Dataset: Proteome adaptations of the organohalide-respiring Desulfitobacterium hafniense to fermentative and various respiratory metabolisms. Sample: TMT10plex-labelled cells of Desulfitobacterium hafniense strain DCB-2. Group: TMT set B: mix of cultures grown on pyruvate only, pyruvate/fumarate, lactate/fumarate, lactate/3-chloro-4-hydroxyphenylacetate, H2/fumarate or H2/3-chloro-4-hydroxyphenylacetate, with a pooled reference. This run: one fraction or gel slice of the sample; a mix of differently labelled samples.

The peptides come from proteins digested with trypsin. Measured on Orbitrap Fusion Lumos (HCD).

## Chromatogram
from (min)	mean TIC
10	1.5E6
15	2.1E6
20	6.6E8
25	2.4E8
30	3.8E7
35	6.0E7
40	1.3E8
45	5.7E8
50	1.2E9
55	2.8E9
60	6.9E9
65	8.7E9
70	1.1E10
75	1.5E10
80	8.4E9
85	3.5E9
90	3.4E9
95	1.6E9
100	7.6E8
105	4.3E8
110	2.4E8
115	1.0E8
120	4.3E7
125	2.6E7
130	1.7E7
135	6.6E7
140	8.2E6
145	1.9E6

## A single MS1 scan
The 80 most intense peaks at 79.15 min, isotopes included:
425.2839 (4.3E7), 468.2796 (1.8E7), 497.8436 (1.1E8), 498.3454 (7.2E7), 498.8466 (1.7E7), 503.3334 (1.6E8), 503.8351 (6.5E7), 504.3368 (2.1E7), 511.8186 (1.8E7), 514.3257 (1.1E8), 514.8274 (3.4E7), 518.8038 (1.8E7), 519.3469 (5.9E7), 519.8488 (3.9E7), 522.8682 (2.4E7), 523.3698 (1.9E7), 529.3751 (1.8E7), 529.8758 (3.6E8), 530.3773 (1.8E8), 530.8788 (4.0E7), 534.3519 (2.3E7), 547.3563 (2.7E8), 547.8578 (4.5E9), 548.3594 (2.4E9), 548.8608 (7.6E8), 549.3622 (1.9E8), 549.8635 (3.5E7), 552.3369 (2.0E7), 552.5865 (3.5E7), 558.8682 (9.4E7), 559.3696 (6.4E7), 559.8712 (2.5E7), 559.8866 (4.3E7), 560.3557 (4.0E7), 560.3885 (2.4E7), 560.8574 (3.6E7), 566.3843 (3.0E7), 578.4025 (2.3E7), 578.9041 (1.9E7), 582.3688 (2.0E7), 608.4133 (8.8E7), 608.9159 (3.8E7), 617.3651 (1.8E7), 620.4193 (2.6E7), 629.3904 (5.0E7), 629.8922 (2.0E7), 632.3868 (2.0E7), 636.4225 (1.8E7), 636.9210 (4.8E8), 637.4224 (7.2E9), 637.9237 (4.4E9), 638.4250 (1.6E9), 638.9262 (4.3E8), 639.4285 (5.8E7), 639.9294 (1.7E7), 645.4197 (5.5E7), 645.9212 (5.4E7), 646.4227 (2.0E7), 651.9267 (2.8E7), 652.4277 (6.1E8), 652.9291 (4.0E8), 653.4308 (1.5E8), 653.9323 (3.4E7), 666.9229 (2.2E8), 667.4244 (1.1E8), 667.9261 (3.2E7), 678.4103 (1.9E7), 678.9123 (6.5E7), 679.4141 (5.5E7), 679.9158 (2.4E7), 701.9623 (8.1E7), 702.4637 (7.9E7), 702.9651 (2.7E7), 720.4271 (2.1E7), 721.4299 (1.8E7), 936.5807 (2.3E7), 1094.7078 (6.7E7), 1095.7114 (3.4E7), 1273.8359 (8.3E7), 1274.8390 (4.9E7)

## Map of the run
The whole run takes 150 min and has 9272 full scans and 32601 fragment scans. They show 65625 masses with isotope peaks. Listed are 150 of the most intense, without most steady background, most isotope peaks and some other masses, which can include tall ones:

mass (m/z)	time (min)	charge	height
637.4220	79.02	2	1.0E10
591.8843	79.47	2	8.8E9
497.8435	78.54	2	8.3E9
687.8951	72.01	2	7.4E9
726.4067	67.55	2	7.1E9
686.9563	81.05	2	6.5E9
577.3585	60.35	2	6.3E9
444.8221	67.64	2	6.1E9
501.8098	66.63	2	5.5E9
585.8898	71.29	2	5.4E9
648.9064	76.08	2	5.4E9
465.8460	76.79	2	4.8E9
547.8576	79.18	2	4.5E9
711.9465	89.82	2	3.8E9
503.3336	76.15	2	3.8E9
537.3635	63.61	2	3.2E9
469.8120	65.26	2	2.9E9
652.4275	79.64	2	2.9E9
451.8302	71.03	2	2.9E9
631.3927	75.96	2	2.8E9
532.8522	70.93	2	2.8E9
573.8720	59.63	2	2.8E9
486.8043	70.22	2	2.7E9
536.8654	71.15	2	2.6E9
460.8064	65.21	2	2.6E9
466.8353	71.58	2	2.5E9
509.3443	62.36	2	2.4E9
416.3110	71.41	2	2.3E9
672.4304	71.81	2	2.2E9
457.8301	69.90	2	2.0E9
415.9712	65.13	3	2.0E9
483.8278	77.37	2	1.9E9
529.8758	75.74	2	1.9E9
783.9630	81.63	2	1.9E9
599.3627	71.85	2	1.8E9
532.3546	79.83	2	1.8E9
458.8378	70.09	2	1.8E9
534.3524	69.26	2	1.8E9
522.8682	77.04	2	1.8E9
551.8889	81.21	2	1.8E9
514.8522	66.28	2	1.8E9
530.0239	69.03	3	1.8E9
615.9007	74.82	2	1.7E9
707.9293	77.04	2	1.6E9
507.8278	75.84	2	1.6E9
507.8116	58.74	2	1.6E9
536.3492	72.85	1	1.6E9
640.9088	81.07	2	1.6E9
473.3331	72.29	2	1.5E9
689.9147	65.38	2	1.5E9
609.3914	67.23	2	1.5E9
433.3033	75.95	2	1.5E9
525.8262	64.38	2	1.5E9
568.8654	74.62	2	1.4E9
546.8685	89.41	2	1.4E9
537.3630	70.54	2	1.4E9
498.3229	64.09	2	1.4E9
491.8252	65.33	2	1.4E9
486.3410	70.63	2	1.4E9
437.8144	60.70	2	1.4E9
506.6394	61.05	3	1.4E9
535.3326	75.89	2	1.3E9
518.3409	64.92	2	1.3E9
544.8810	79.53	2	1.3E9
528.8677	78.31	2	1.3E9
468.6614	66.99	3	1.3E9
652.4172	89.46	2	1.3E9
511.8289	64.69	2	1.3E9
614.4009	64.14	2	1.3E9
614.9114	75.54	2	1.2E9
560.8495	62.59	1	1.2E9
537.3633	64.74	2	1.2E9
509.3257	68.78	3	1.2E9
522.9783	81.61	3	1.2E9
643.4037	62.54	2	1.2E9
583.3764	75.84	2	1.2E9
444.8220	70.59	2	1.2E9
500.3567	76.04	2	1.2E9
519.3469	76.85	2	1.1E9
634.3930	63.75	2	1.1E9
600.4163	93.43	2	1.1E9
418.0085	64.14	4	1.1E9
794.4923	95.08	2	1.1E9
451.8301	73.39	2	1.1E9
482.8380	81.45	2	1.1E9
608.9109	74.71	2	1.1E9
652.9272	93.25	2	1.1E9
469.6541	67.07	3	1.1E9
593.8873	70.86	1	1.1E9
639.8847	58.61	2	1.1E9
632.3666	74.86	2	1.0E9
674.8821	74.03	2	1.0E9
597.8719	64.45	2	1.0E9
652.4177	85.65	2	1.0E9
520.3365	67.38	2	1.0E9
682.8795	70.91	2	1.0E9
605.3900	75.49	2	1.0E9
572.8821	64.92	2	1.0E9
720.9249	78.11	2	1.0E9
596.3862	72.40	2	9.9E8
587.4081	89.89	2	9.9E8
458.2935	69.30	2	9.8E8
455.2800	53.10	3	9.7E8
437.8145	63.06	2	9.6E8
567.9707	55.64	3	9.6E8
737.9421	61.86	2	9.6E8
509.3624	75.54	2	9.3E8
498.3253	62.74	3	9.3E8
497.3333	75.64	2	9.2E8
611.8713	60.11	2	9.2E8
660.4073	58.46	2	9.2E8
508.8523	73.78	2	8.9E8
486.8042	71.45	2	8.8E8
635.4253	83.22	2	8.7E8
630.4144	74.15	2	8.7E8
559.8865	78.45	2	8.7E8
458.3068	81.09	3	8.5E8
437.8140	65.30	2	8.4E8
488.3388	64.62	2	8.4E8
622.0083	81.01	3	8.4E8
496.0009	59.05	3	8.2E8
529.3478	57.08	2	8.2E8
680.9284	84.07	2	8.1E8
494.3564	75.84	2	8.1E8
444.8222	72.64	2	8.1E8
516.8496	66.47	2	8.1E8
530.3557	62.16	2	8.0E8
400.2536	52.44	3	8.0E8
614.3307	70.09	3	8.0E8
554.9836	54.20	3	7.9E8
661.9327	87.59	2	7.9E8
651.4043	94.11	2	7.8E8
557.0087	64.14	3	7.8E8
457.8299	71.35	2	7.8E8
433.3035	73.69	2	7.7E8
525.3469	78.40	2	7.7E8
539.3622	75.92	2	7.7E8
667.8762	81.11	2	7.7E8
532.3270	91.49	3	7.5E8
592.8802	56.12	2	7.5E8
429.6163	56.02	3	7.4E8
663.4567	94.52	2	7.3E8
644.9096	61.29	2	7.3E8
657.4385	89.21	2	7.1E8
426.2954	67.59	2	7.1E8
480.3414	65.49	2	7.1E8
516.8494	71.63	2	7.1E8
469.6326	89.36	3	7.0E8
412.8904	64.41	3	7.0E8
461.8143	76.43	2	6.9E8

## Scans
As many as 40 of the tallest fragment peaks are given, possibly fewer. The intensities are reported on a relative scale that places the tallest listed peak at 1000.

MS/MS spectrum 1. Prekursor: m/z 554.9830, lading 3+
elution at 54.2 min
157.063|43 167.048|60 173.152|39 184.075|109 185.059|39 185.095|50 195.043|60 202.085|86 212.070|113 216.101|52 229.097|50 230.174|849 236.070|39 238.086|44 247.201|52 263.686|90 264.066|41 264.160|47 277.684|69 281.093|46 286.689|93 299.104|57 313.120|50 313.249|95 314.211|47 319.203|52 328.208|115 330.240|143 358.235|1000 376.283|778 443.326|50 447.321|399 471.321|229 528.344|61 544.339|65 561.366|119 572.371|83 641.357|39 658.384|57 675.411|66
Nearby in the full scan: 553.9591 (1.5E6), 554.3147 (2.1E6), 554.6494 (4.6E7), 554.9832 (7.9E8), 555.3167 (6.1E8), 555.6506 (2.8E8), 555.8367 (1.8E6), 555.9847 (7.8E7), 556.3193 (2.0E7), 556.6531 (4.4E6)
Potential peptides: {"[+229.1629]-QLTTNNSNNAK[+229.1629]": 0.99}
Protein: Flagellin (Dhaf_4189, B8FTV4)
Matched peaks: 184.075 (int. NS-H2O), 202.085 (int. NS), 216.101 (int. TN), 229.097 (int. NN), 230.174 (whole tag), 330.240 (a1), 358.235 (b1), 376.283 (y1), 443.326 (a2), 447.321 (y2), 471.321 (b2), 544.339 (y3-NH3), 561.366 (y3), 572.371 (b3), 658.384 (y4-NH3), 675.411 (y4)

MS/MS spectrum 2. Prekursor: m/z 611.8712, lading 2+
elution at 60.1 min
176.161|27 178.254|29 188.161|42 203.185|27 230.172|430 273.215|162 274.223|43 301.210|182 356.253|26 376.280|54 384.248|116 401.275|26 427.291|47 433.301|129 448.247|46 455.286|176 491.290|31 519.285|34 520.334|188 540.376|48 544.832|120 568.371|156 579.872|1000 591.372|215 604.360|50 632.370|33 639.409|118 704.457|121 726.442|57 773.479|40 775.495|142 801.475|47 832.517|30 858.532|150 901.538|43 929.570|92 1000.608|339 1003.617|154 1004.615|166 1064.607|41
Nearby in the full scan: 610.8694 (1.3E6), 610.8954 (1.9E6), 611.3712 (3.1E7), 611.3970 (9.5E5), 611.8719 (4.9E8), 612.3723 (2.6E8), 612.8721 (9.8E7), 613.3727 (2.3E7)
Potential peptides: {"[+229.1629]-AM[+15.9949]ALASGK[+229.1629]": 0.99}
Protein: CO dehydrogenase/acetyl-CoA synthase delta subunit, TIM barrel (Dhaf_2796, B8FXA1)
Matched peaks: 230.172 (whole tag), 273.215 (a1), 301.210 (b1), 376.280 (y1), 384.248 (b2-CH4SO), 433.301 (y2), 448.247 (b2), 455.286 (b3-CH4SO), 491.290 (a3), 519.285 (b3), 520.334 (y3), 568.371 (b4-CH4SO), 579.872 (precursor-CH4SO^2+), 591.372 (y4), 632.370 (b4), 639.409 (b5-CH4SO), 704.457 (y5), 726.442 (b6-CH4SO), 775.495 (y6), 858.532 (y7-CH4SO)

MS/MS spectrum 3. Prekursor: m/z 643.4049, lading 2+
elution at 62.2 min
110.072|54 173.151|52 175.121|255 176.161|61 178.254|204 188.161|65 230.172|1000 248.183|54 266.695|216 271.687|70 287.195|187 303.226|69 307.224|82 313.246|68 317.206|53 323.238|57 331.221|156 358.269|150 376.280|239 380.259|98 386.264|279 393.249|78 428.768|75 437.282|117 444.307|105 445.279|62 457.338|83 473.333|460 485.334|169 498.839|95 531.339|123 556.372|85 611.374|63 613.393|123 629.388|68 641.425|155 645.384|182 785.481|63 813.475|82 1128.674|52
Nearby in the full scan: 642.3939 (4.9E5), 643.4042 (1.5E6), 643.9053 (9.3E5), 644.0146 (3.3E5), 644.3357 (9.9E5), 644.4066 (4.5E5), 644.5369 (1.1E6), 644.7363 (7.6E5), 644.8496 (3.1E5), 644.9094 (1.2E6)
Potential peptides: {"[+229.1629]-TLSNPAPK[+229.1629]": 0.99}
Protein: Dihydropteroate synthase DHPS (Dhaf_2792, B8FX97)
Matched peaks: 230.172 (whole tag), 303.226 (a1), 331.221 (b1), 358.269 (y1-H2O), 376.280 (y1), 444.307 (b2), 473.333 (y2), 531.339 (b3), 641.425 (y4), 645.384 (b4), 785.481 (a6), 813.475 (b6)

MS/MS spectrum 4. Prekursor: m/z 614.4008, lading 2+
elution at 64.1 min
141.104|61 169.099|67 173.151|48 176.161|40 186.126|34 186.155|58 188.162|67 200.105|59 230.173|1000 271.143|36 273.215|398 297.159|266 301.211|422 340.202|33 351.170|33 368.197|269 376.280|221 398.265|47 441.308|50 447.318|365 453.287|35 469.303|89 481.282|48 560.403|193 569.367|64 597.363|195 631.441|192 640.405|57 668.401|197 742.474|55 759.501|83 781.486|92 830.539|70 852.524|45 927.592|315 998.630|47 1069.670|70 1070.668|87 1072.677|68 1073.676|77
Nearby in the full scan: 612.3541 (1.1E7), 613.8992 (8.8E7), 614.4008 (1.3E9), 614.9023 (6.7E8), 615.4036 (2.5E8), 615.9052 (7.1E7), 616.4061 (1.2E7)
Potential peptides: {"[+229.1629]-APAQAIAK[+229.1629]": 0.99}
Protein: Putative K(+)-stimulated pyrophosphate-energized sodium pump (hppA, B8FXV7)
Matched peaks: 141.104 (int. PA-CO), 169.099 (int. PA), 200.105 (int. AQ), 230.173 (whole tag), 271.143 (int. AQA), 273.215 (a1), 297.159 (int. PAQ), 301.211 (b1), 368.197 (int. PAQA), 376.280 (y1), 398.265 (b2), 441.308 (a3), 447.318 (y2), 469.303 (b3), 481.282 (int. PAQAI), 560.403 (y3), 569.367 (a4), 597.363 (b4), 631.441 (y4), 640.405 (a5), 668.401 (b5), 742.474 (y5-NH3), 759.501 (y5), 781.486 (b6), 830.539 (y6), 852.524 (b7), 927.592 (y7)

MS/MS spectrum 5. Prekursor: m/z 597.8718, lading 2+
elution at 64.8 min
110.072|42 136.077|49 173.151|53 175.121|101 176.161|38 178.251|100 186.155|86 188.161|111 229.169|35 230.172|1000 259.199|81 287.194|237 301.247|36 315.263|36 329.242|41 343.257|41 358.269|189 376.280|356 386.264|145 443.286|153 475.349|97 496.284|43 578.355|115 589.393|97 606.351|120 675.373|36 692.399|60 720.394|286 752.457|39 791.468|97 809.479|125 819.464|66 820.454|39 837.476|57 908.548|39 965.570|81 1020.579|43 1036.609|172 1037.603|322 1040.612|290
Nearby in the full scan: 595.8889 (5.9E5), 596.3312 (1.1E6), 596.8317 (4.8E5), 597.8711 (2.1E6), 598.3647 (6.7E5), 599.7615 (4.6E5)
Potential peptides: {"[+229.1629]-GVGYNVK[+229.1629]": 0.99}
Protein: Redox-sensing transcriptional repressor Rex (rex, B8FVF9)
Matched peaks: 136.077 (Imm-Y), 230.172 (whole tag), 259.199 (a1), 287.194 (b1), 358.269 (a2), 376.280 (y1), 386.264 (b2), 443.286 (b3), 475.349 (y2), 578.355 (a4), 589.393 (y3), 606.351 (b4), 692.399 (a5), 720.394 (b5), 752.457 (y4), 791.468 (a6), 809.479 (y5), 819.464 (b6), 908.548 (y6)

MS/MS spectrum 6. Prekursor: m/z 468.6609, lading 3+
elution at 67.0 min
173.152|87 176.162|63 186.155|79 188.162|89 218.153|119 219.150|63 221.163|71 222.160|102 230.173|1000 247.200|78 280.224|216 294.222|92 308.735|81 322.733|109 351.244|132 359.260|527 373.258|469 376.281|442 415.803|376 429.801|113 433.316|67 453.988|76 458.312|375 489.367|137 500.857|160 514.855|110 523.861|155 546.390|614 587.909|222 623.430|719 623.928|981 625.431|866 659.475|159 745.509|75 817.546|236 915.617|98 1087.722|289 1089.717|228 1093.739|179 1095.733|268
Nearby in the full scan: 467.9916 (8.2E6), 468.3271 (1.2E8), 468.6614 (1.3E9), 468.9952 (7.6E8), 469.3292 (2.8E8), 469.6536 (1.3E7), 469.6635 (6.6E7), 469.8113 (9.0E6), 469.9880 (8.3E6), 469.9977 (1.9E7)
Potential peptides: {"[+229.1629]-K[+229.1629]GTIGLK[+229.1629]": 0.99}
Protein: Elongation factor G (fusA, B8G1W3)
Matched peaks: 230.173 (whole tag), 294.222 (b1^2+), 322.733 (b2^2+), 373.258 (b3^2+), 376.281 (y1), 429.801 (b4^2+), 458.312 (b5^2+), 489.367 (y2), 514.855 (b6^2+), 546.390 (y3), 659.475 (y4), 745.509 (b3), 817.546 (y6), 915.617 (b5)

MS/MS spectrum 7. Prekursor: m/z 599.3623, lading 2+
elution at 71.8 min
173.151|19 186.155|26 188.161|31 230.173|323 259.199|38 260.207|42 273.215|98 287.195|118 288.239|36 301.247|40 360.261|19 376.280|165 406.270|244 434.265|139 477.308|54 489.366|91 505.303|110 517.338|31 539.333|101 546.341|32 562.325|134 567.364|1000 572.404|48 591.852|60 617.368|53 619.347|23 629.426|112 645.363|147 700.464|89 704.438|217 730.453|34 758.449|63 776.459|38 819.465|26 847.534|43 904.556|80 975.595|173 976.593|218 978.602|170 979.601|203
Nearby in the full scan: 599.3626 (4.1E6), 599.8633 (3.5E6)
Potential peptides: {"[+229.1629]-GFAGM[+15.9949]IK[+229.1629]": 0.99}
Protein: Large ribosomal subunit protein uL3 (rplC, Q250N2)
Matched peaks: 230.173 (whole tag), 259.199 (a1), 287.195 (b1), 376.280 (y1), 406.270 (a2), 434.265 (b2), 477.308 (a3), 489.366 (y2), 505.303 (b3), 562.325 (b4), 567.364 (precursor-CH4SO^2+), 572.404 (y3-CH4SO), 629.426 (y4-CH4SO), 645.363 (b5-CH4SO), 700.464 (y5-CH4SO), 758.449 (b6-CH4SO), 847.534 (y6-CH4SO)

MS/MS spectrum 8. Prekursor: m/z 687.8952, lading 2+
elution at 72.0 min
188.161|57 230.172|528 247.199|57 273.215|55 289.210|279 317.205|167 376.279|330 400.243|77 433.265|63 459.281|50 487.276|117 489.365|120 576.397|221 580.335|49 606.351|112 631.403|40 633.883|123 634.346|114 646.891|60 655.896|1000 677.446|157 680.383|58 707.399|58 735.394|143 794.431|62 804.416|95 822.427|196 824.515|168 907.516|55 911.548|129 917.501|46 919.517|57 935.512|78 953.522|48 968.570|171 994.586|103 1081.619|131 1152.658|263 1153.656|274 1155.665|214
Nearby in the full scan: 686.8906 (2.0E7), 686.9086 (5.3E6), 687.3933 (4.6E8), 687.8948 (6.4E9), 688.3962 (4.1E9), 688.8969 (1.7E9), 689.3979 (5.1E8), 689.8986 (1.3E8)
Potential peptides: {"[+229.1629]-SM[+15.9949]SFTSIK[+229.1629]": 0.99}
Protein: Putative cell wall binding repeat 2-containing protein (Dhaf_4483, B8FWI6)
Matched peaks: 230.172 (whole tag), 289.210 (a1), 317.205 (b1), 376.279 (y1), 400.243 (b2-CH4SO), 487.276 (b3-CH4SO), 489.365 (y2), 576.397 (y3), 634.346 (b4-CH4SO), 655.896 (precursor-CH4SO^2+), 677.446 (y4), 735.394 (b5-CH4SO), 822.427 (b6-CH4SO), 824.515 (y5), 911.548 (y6), 935.512 (b7-CH4SO), 994.586 (y7-CH4SO)

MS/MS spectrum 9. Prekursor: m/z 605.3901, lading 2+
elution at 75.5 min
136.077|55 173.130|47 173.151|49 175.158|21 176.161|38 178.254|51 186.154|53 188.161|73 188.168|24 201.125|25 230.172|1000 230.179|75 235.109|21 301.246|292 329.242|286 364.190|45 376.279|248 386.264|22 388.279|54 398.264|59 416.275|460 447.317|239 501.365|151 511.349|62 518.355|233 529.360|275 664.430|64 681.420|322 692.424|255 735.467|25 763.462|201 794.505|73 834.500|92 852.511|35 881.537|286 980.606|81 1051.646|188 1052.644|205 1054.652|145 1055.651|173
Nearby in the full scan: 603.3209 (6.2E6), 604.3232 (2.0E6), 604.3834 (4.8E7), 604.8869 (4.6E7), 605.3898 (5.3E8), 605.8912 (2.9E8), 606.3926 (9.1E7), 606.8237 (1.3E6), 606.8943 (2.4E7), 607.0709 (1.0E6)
Potential peptides: {"[+229.1629]-VSIYAAK[+229.1629]": 0.99}
Protein: Small ribosomal subunit protein uS3 (rpsC, B8G1X2)
Matched peaks: 136.077 (Imm-Y), 173.130 (int. SI-CO), 201.125 (int. SI), 230.172 (whole tag), 235.109 (int. YA), 301.246 (a1), 329.242 (b1), 364.190 (int. SIY), 376.279 (y1), 388.279 (a2), 398.264 (b2-H2O), 416.275 (b2), 447.317 (y2), 501.365 (a3), 511.349 (b3-H2O), 518.355 (y3), 529.360 (b3), 664.430 (a4), 681.420 (y4), 692.424 (b4), 735.467 (a5), 763.462 (b5), 794.505 (y5), 834.500 (b6), 881.537 (y6)

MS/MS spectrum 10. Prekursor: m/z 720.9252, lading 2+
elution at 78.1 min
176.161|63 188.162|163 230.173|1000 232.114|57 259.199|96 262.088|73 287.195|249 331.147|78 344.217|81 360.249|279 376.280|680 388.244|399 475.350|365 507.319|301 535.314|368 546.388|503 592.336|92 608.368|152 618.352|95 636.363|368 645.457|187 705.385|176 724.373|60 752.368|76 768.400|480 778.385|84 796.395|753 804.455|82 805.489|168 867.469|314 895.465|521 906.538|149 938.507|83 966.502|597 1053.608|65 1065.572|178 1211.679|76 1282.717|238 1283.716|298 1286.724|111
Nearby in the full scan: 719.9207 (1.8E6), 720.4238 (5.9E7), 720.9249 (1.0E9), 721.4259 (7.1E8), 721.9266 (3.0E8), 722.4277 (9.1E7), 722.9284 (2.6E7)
Potential peptides: {"[+229.1629]-GTFTC[+57.0215]VAVK[+229.1629]": 0.99}
Protein: Chaperonin GroEL (groEL, B8FNT7)
Matched peaks: 230.173 (whole tag), 259.199 (a1), 262.088 (int. TC[+57.0215]), 287.195 (b1), 331.147 (int. C[+57.0215]VA), 360.249 (a2), 376.280 (y1), 388.244 (b2), 475.350 (y2), 507.319 (a3), 535.314 (b3), 546.388 (y3), 608.368 (a4), 618.352 (b4-H2O), 636.363 (b4), 645.457 (y4), 768.400 (a5), 778.385 (b5-H2O), 796.395 (b5), 805.489 (y5), 867.469 (a6), 895.465 (b6), 906.538 (y6), 938.507 (a7), 966.502 (b7), 1053.608 (y7), 1065.572 (b8)

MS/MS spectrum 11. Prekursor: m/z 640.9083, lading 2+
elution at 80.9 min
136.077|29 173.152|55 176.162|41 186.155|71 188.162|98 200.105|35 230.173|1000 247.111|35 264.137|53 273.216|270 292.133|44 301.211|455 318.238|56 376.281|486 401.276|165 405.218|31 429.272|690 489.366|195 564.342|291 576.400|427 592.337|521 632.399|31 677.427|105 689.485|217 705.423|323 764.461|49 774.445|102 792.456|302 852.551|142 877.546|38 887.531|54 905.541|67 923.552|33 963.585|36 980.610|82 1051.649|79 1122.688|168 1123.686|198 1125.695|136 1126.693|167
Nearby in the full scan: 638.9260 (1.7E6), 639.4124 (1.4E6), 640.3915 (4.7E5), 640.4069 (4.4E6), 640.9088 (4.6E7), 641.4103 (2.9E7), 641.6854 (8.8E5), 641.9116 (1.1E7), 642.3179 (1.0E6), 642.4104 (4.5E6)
Potential peptides: {"[+229.1629]-AQYLSIK[+229.1629]": 0.99}
Protein: Glutamine--scyllo-inositol transaminase (Dhaf_4493, B8FWJ6)
Matched peaks: 136.077 (Imm-Y), 230.173 (whole tag), 264.137 (int. QY-CO), 273.216 (a1), 292.133 (int. QY), 301.211 (b1), 376.281 (y1), 401.276 (a2), 405.218 (int. QYL), 429.272 (b2), 489.366 (y2), 564.342 (a3), 576.400 (y3), 592.337 (b3), 632.399 (precursor-NH3^2+), 677.427 (a4), 689.485 (y4), 705.423 (b4), 764.461 (a5), 774.445 (b5-H2O), 792.456 (b5), 852.551 (y5), 877.546 (a6), 887.531 (b6-H2O), 905.541 (b6), 963.585 (y6-NH3), 980.610 (y6)

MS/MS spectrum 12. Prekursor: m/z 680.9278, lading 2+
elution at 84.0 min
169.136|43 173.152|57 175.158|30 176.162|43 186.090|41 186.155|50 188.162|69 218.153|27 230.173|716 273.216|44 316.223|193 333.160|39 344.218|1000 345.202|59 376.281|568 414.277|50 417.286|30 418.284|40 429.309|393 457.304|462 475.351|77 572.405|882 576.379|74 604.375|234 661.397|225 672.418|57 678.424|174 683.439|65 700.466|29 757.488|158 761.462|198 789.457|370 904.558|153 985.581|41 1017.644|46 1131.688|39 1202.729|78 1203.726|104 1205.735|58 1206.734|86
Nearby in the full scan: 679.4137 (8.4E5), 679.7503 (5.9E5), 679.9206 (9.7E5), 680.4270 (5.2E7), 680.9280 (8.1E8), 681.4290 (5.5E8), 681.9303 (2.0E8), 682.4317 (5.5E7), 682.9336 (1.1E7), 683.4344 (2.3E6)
Potential peptides: {"[+229.1629]-NIFGQPVK[+229.1629]": 0.99}
Protein: Pyruvate:ferredoxin oxidoreductase (Dhaf_0054, B8FY18)
Matched peaks: 186.090 (int. GQ), 230.173 (whole tag), 316.223 (a1), 333.160 (int. FGQ), 344.218 (b1), 376.281 (y1), 429.309 (a2), 457.304 (b2), 475.351 (y2), 572.405 (y3), 576.379 (a3), 604.375 (b3), 661.397 (b4), 672.418 (precursor-NH3^2+), 683.439 (y4-NH3), 700.466 (y4), 757.488 (y5), 761.462 (a5), 789.457 (b5), 904.558 (y6), 985.581 (b7), 1017.644 (y7)

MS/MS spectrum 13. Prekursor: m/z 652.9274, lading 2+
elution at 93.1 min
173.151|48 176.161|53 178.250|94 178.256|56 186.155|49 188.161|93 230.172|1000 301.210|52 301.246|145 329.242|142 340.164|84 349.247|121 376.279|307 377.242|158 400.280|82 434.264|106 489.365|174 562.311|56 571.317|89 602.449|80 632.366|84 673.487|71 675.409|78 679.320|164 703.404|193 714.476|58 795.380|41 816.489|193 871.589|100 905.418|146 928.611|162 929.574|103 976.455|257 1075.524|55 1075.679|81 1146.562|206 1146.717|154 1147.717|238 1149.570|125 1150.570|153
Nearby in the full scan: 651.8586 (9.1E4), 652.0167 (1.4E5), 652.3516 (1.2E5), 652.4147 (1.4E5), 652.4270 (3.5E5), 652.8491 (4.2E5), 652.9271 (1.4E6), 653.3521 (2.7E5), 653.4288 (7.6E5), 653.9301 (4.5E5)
Potential peptides: {"[+229.1629]-FGPTAIIK[+229.1629]": 0.99}
Protein: Choline trimethylamine-lyase (cutC, B8G0G3)
Matched peaks: 230.172 (whole tag), 349.247 (a1), 376.279 (y1), 377.242 (b1), 434.264 (b2), 489.365 (y2), 602.449 (y3), 632.366 (b4), 673.487 (y4), 675.409 (a5), 703.404 (b5), 816.489 (b6), 871.589 (y6), 928.611 (y7), 929.574 (b7)

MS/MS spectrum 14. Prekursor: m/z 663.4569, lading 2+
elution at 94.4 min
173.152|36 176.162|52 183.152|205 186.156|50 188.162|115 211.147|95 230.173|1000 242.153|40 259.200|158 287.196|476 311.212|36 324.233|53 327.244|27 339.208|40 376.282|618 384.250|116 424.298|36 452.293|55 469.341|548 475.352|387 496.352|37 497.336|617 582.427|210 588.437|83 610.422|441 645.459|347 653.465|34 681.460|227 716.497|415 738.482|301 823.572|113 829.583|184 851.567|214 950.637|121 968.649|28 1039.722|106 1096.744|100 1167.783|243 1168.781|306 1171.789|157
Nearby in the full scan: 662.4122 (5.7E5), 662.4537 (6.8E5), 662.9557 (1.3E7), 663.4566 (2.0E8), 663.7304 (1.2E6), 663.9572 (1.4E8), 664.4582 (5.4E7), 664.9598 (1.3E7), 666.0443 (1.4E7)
Potential peptides: {"[+229.1629]-GPIIAGIVK[+229.1629]": 0.99}
Protein: Iron-sulfur cluster carrier protein (Dhaf_1985, B8FRB0)
Matched peaks: 183.152 (int. PI-CO), 211.147 (int. PI), 230.173 (whole tag), 242.153 (int. IAG), 259.200 (a1), 287.196 (b1), 324.233 (int. PII), 376.282 (y1), 384.250 (b2), 452.293 (int. PIIAG), 469.341 (a3), 475.352 (y2), 497.336 (b3), 582.427 (a4), 588.437 (y3), 610.422 (b4), 645.459 (y4), 653.465 (a5), 681.460 (b5), 716.497 (y5), 738.482 (b6), 823.572 (a7), 829.583 (y6), 851.567 (b7), 950.637 (b8), 1039.722 (y8)

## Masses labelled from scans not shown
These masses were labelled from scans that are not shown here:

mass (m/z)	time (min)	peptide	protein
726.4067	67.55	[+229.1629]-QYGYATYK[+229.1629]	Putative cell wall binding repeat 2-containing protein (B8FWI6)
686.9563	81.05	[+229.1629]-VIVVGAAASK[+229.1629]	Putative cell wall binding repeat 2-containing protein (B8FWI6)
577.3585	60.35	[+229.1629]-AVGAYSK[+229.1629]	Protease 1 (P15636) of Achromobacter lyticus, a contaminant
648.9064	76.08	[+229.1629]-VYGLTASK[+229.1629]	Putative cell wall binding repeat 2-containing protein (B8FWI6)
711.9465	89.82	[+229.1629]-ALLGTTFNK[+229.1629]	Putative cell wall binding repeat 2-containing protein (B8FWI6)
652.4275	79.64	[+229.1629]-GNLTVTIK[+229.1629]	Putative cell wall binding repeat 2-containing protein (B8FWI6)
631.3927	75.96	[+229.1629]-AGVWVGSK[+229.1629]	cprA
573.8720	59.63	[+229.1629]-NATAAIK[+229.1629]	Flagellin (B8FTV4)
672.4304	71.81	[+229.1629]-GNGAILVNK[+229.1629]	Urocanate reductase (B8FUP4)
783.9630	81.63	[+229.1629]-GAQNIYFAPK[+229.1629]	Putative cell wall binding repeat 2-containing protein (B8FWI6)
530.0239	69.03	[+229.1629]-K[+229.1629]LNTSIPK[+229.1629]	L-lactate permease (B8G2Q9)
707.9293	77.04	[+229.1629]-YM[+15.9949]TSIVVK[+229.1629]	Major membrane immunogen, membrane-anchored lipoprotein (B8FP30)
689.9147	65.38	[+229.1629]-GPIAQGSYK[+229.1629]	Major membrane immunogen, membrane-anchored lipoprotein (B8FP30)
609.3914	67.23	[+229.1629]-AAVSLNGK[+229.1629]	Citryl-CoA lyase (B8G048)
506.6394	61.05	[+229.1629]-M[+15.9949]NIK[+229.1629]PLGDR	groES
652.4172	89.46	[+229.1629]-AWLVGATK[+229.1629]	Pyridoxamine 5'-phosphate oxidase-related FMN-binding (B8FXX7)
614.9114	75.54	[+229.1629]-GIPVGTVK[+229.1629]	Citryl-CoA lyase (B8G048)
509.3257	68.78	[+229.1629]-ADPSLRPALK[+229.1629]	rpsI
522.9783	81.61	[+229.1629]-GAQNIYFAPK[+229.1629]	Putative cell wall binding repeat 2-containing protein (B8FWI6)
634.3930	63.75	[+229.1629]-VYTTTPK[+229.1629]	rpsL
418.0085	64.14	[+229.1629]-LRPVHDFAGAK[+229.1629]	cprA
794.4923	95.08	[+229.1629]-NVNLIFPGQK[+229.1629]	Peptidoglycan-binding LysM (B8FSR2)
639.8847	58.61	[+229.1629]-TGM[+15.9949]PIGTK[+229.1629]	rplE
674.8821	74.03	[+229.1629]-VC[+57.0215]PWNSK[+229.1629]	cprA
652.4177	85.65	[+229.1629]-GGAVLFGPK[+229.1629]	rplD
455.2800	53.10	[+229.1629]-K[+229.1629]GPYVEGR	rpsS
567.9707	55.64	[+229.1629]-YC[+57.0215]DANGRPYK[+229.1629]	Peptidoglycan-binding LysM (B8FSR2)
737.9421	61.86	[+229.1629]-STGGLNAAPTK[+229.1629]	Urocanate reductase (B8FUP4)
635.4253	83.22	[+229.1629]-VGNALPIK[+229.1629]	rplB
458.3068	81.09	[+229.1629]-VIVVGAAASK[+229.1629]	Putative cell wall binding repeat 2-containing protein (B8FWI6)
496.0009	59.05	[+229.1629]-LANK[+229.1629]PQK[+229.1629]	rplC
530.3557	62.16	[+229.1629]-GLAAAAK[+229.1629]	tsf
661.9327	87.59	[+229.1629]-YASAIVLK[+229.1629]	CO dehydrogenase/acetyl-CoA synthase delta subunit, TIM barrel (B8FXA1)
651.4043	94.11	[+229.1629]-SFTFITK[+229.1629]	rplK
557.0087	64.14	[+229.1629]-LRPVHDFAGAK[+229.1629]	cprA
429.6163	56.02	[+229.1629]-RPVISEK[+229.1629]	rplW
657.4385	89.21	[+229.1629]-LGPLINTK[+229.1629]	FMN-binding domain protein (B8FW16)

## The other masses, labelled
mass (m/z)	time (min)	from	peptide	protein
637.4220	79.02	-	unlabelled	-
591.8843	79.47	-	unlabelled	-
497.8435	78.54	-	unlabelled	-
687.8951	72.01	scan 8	[+229.1629]-SM[+15.9949]SFTSIK[+229.1629]	Putative cell wall binding repeat 2-containing protein (B8FWI6)
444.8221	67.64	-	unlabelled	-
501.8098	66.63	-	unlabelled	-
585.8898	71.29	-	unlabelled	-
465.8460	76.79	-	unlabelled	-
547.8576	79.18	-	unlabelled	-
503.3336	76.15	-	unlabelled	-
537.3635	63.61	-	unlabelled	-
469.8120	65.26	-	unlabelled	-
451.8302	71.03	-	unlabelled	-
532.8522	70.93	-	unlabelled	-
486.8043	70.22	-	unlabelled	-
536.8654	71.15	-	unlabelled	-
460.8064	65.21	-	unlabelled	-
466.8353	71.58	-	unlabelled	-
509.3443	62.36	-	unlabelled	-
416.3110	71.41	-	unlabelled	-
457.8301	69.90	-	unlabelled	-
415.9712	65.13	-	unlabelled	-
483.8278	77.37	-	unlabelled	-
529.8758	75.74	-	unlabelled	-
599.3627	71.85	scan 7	[+229.1629]-GFAGM[+15.9949]IK[+229.1629]	rplC
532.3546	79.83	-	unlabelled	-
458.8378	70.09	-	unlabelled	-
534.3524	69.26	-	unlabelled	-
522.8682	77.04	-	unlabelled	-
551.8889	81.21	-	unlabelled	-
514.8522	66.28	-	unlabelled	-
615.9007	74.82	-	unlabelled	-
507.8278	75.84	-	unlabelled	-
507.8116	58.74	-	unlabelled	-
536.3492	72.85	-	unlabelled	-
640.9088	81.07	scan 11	[+229.1629]-AQYLSIK[+229.1629]	Glutamine--scyllo-inositol transaminase (B8FWJ6)
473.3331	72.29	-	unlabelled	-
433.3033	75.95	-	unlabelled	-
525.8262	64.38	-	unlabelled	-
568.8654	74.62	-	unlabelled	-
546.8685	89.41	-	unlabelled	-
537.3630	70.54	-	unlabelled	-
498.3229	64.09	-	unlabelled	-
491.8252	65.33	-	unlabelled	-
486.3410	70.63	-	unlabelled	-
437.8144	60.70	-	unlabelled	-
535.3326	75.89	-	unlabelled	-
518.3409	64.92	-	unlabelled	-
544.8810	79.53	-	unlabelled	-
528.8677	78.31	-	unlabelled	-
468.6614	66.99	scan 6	[+229.1629]-K[+229.1629]GTIGLK[+229.1629]	fusA
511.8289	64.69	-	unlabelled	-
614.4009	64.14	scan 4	[+229.1629]-APAQAIAK[+229.1629]	hppA
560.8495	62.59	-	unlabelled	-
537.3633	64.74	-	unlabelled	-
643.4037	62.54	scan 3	[+229.1629]-TLSNPAPK[+229.1629]	Dihydropteroate synthase DHPS (B8FX97)
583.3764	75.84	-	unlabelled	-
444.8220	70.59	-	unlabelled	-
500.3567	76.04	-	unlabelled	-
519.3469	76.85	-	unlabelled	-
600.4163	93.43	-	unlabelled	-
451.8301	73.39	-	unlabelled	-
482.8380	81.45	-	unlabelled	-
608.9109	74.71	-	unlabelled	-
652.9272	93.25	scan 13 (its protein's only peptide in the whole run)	[+229.1629]-FGPTAIIK[+229.1629]	cutC (rests on one peptide)
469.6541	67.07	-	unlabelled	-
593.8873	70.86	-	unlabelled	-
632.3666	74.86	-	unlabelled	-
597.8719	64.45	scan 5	[+229.1629]-GVGYNVK[+229.1629]	rex
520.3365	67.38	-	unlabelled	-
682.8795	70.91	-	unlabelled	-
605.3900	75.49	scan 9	[+229.1629]-VSIYAAK[+229.1629]	rpsC
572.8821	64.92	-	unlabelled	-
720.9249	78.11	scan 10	[+229.1629]-GTFTC[+57.0215]VAVK[+229.1629]	groEL
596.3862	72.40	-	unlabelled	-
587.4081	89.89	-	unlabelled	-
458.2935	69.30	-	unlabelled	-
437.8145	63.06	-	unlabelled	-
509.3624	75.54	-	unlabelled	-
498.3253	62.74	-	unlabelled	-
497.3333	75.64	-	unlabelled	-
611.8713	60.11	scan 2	[+229.1629]-AM[+15.9949]ALASGK[+229.1629]	CO dehydrogenase/acetyl-CoA synthase delta subunit, TIM barrel (B8FXA1)
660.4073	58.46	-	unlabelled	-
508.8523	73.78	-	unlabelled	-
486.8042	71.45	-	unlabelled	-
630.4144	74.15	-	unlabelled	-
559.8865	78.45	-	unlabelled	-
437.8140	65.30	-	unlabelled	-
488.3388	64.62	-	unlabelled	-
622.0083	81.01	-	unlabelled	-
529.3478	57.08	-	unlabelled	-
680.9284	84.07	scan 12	[+229.1629]-NIFGQPVK[+229.1629]	Pyruvate:ferredoxin oxidoreductase (B8FY18)
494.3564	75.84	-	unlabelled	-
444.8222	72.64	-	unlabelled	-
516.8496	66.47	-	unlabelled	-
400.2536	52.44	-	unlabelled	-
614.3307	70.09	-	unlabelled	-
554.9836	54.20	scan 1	[+229.1629]-QLTTNNSNNAK[+229.1629]	Flagellin (B8FTV4)
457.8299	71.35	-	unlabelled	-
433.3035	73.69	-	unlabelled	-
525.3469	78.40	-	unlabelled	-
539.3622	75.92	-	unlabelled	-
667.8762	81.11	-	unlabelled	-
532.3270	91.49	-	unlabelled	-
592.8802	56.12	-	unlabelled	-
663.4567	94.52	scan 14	[+229.1629]-GPIIAGIVK[+229.1629]	Iron-sulfur cluster carrier protein (B8FRB0)
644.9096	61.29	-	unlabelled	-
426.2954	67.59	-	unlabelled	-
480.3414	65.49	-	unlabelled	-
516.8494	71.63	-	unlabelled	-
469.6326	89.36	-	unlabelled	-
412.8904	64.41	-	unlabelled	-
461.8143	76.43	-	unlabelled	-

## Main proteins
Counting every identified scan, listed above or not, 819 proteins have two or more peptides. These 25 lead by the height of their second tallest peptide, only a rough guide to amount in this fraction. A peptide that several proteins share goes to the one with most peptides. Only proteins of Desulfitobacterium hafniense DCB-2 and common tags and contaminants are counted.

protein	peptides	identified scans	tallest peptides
Putative cell wall binding repeat 2-containing protein (Dhaf_4483, B8FWI6)	69	301	7.4E9 7.1E9 6.5E9
Major membrane immunogen, membrane-anchored lipoprotein (Dhaf_1503, B8FP30)	8	16	1.6E9 1.5E9 5.2E8
Citryl-CoA lyase (Dhaf_3086, B8G048)	5	10	1.5E9 1.2E9 2.5E8
3-chloro-4-hydroxyphenylacetate reductive dehalogenase (cprA, P81594)	23	45	2.8E9 1.1E9 1.0E9
Chaperonin GroEL (groEL, B8FNT7)	14	27	1.0E9 1.0E9 2.2E8
Peptidoglycan-binding LysM (Dhaf_2242, B8FSR2)	24	73	1.1E9 9.6E8 3.8E8
Urocanate reductase (Dhaf_4309, B8FUP4)	19	36	2.2E9 9.6E8 2.7E8
Large ribosomal subunit protein uL3 (rplC, Q250N2)	11	18	1.8E9 8.2E8 2.5E8
Flagellin (Dhaf_4189, B8FTV4)	11	15	2.8E9 7.9E8 2.2E8
CO dehydrogenase/acetyl-CoA synthase delta subunit, TIM barrel (Dhaf_2796, B8FXA1)	9	15	9.2E8 7.9E8 2.9E8
Rubrerythrin (Dhaf_2235, B8FSQ7)	4	9	6.8E8 6.4E8 1.6E7
Large ribosomal subunit protein uL2 (rplB, B8G1W9)	11	17	8.7E8 5.9E8 3.1E8
Large ribosomal subunit protein uL11 (rplK, B8G1V0)	8	16	7.8E8 5.6E8 1.4E8
ATP synthase subunit alpha (atpA, B8FZ36)	5	7	5.8E8 5.5E8 4.5E6
Small ribosomal subunit protein uS12 (rpsL, B8G1W1)	8	12	1.1E9 5.4E8 5.3E7
Electron transfer flavoprotein small subunit (Dhaf_2776, B8FX81)	12	25	6.0E8 5.3E8 2.0E8
Large ribosomal subunit protein uL5 (rplE, B8G1X8)	8	12	1.1E9 5.2E8 4.6E8
Aldehyde oxidase and xanthine dehydrogenase molybdopterin binding (Dhaf_3146, B8G1B6)	15	26	5.4E8 5.0E8 4.3E8
Dihydropteroate synthase DHPS (Dhaf_2792, B8FX97)	9	16	1.2E9 5.0E8 5.4E7
Large ribosomal subunit protein uL1 (rplA, B8G1V1)	8	12	5.5E8 5.0E8 4.5E8
FMN-binding domain protein (Dhaf_0738, B8FW16)	4	5	7.1E8 4.9E8 4.8E7
ATP synthase subunit beta (atpD, B8FZ34)	3	7	4.6E8 4.6E8 1.3E6
L-lactate permease (Dhaf_3406, B8FPJ2)	7	9	6.8E8 4.3E8 4.2E7
Small ribosomal subunit protein uS3 (rpsC, B8G1X2)	5	6	1.0E9 4.1E8 2.1E7
Large ribosomal subunit protein uL15 (rplO, B8G1Y5)	5	11	6.9E8 4.0E8 5.6E7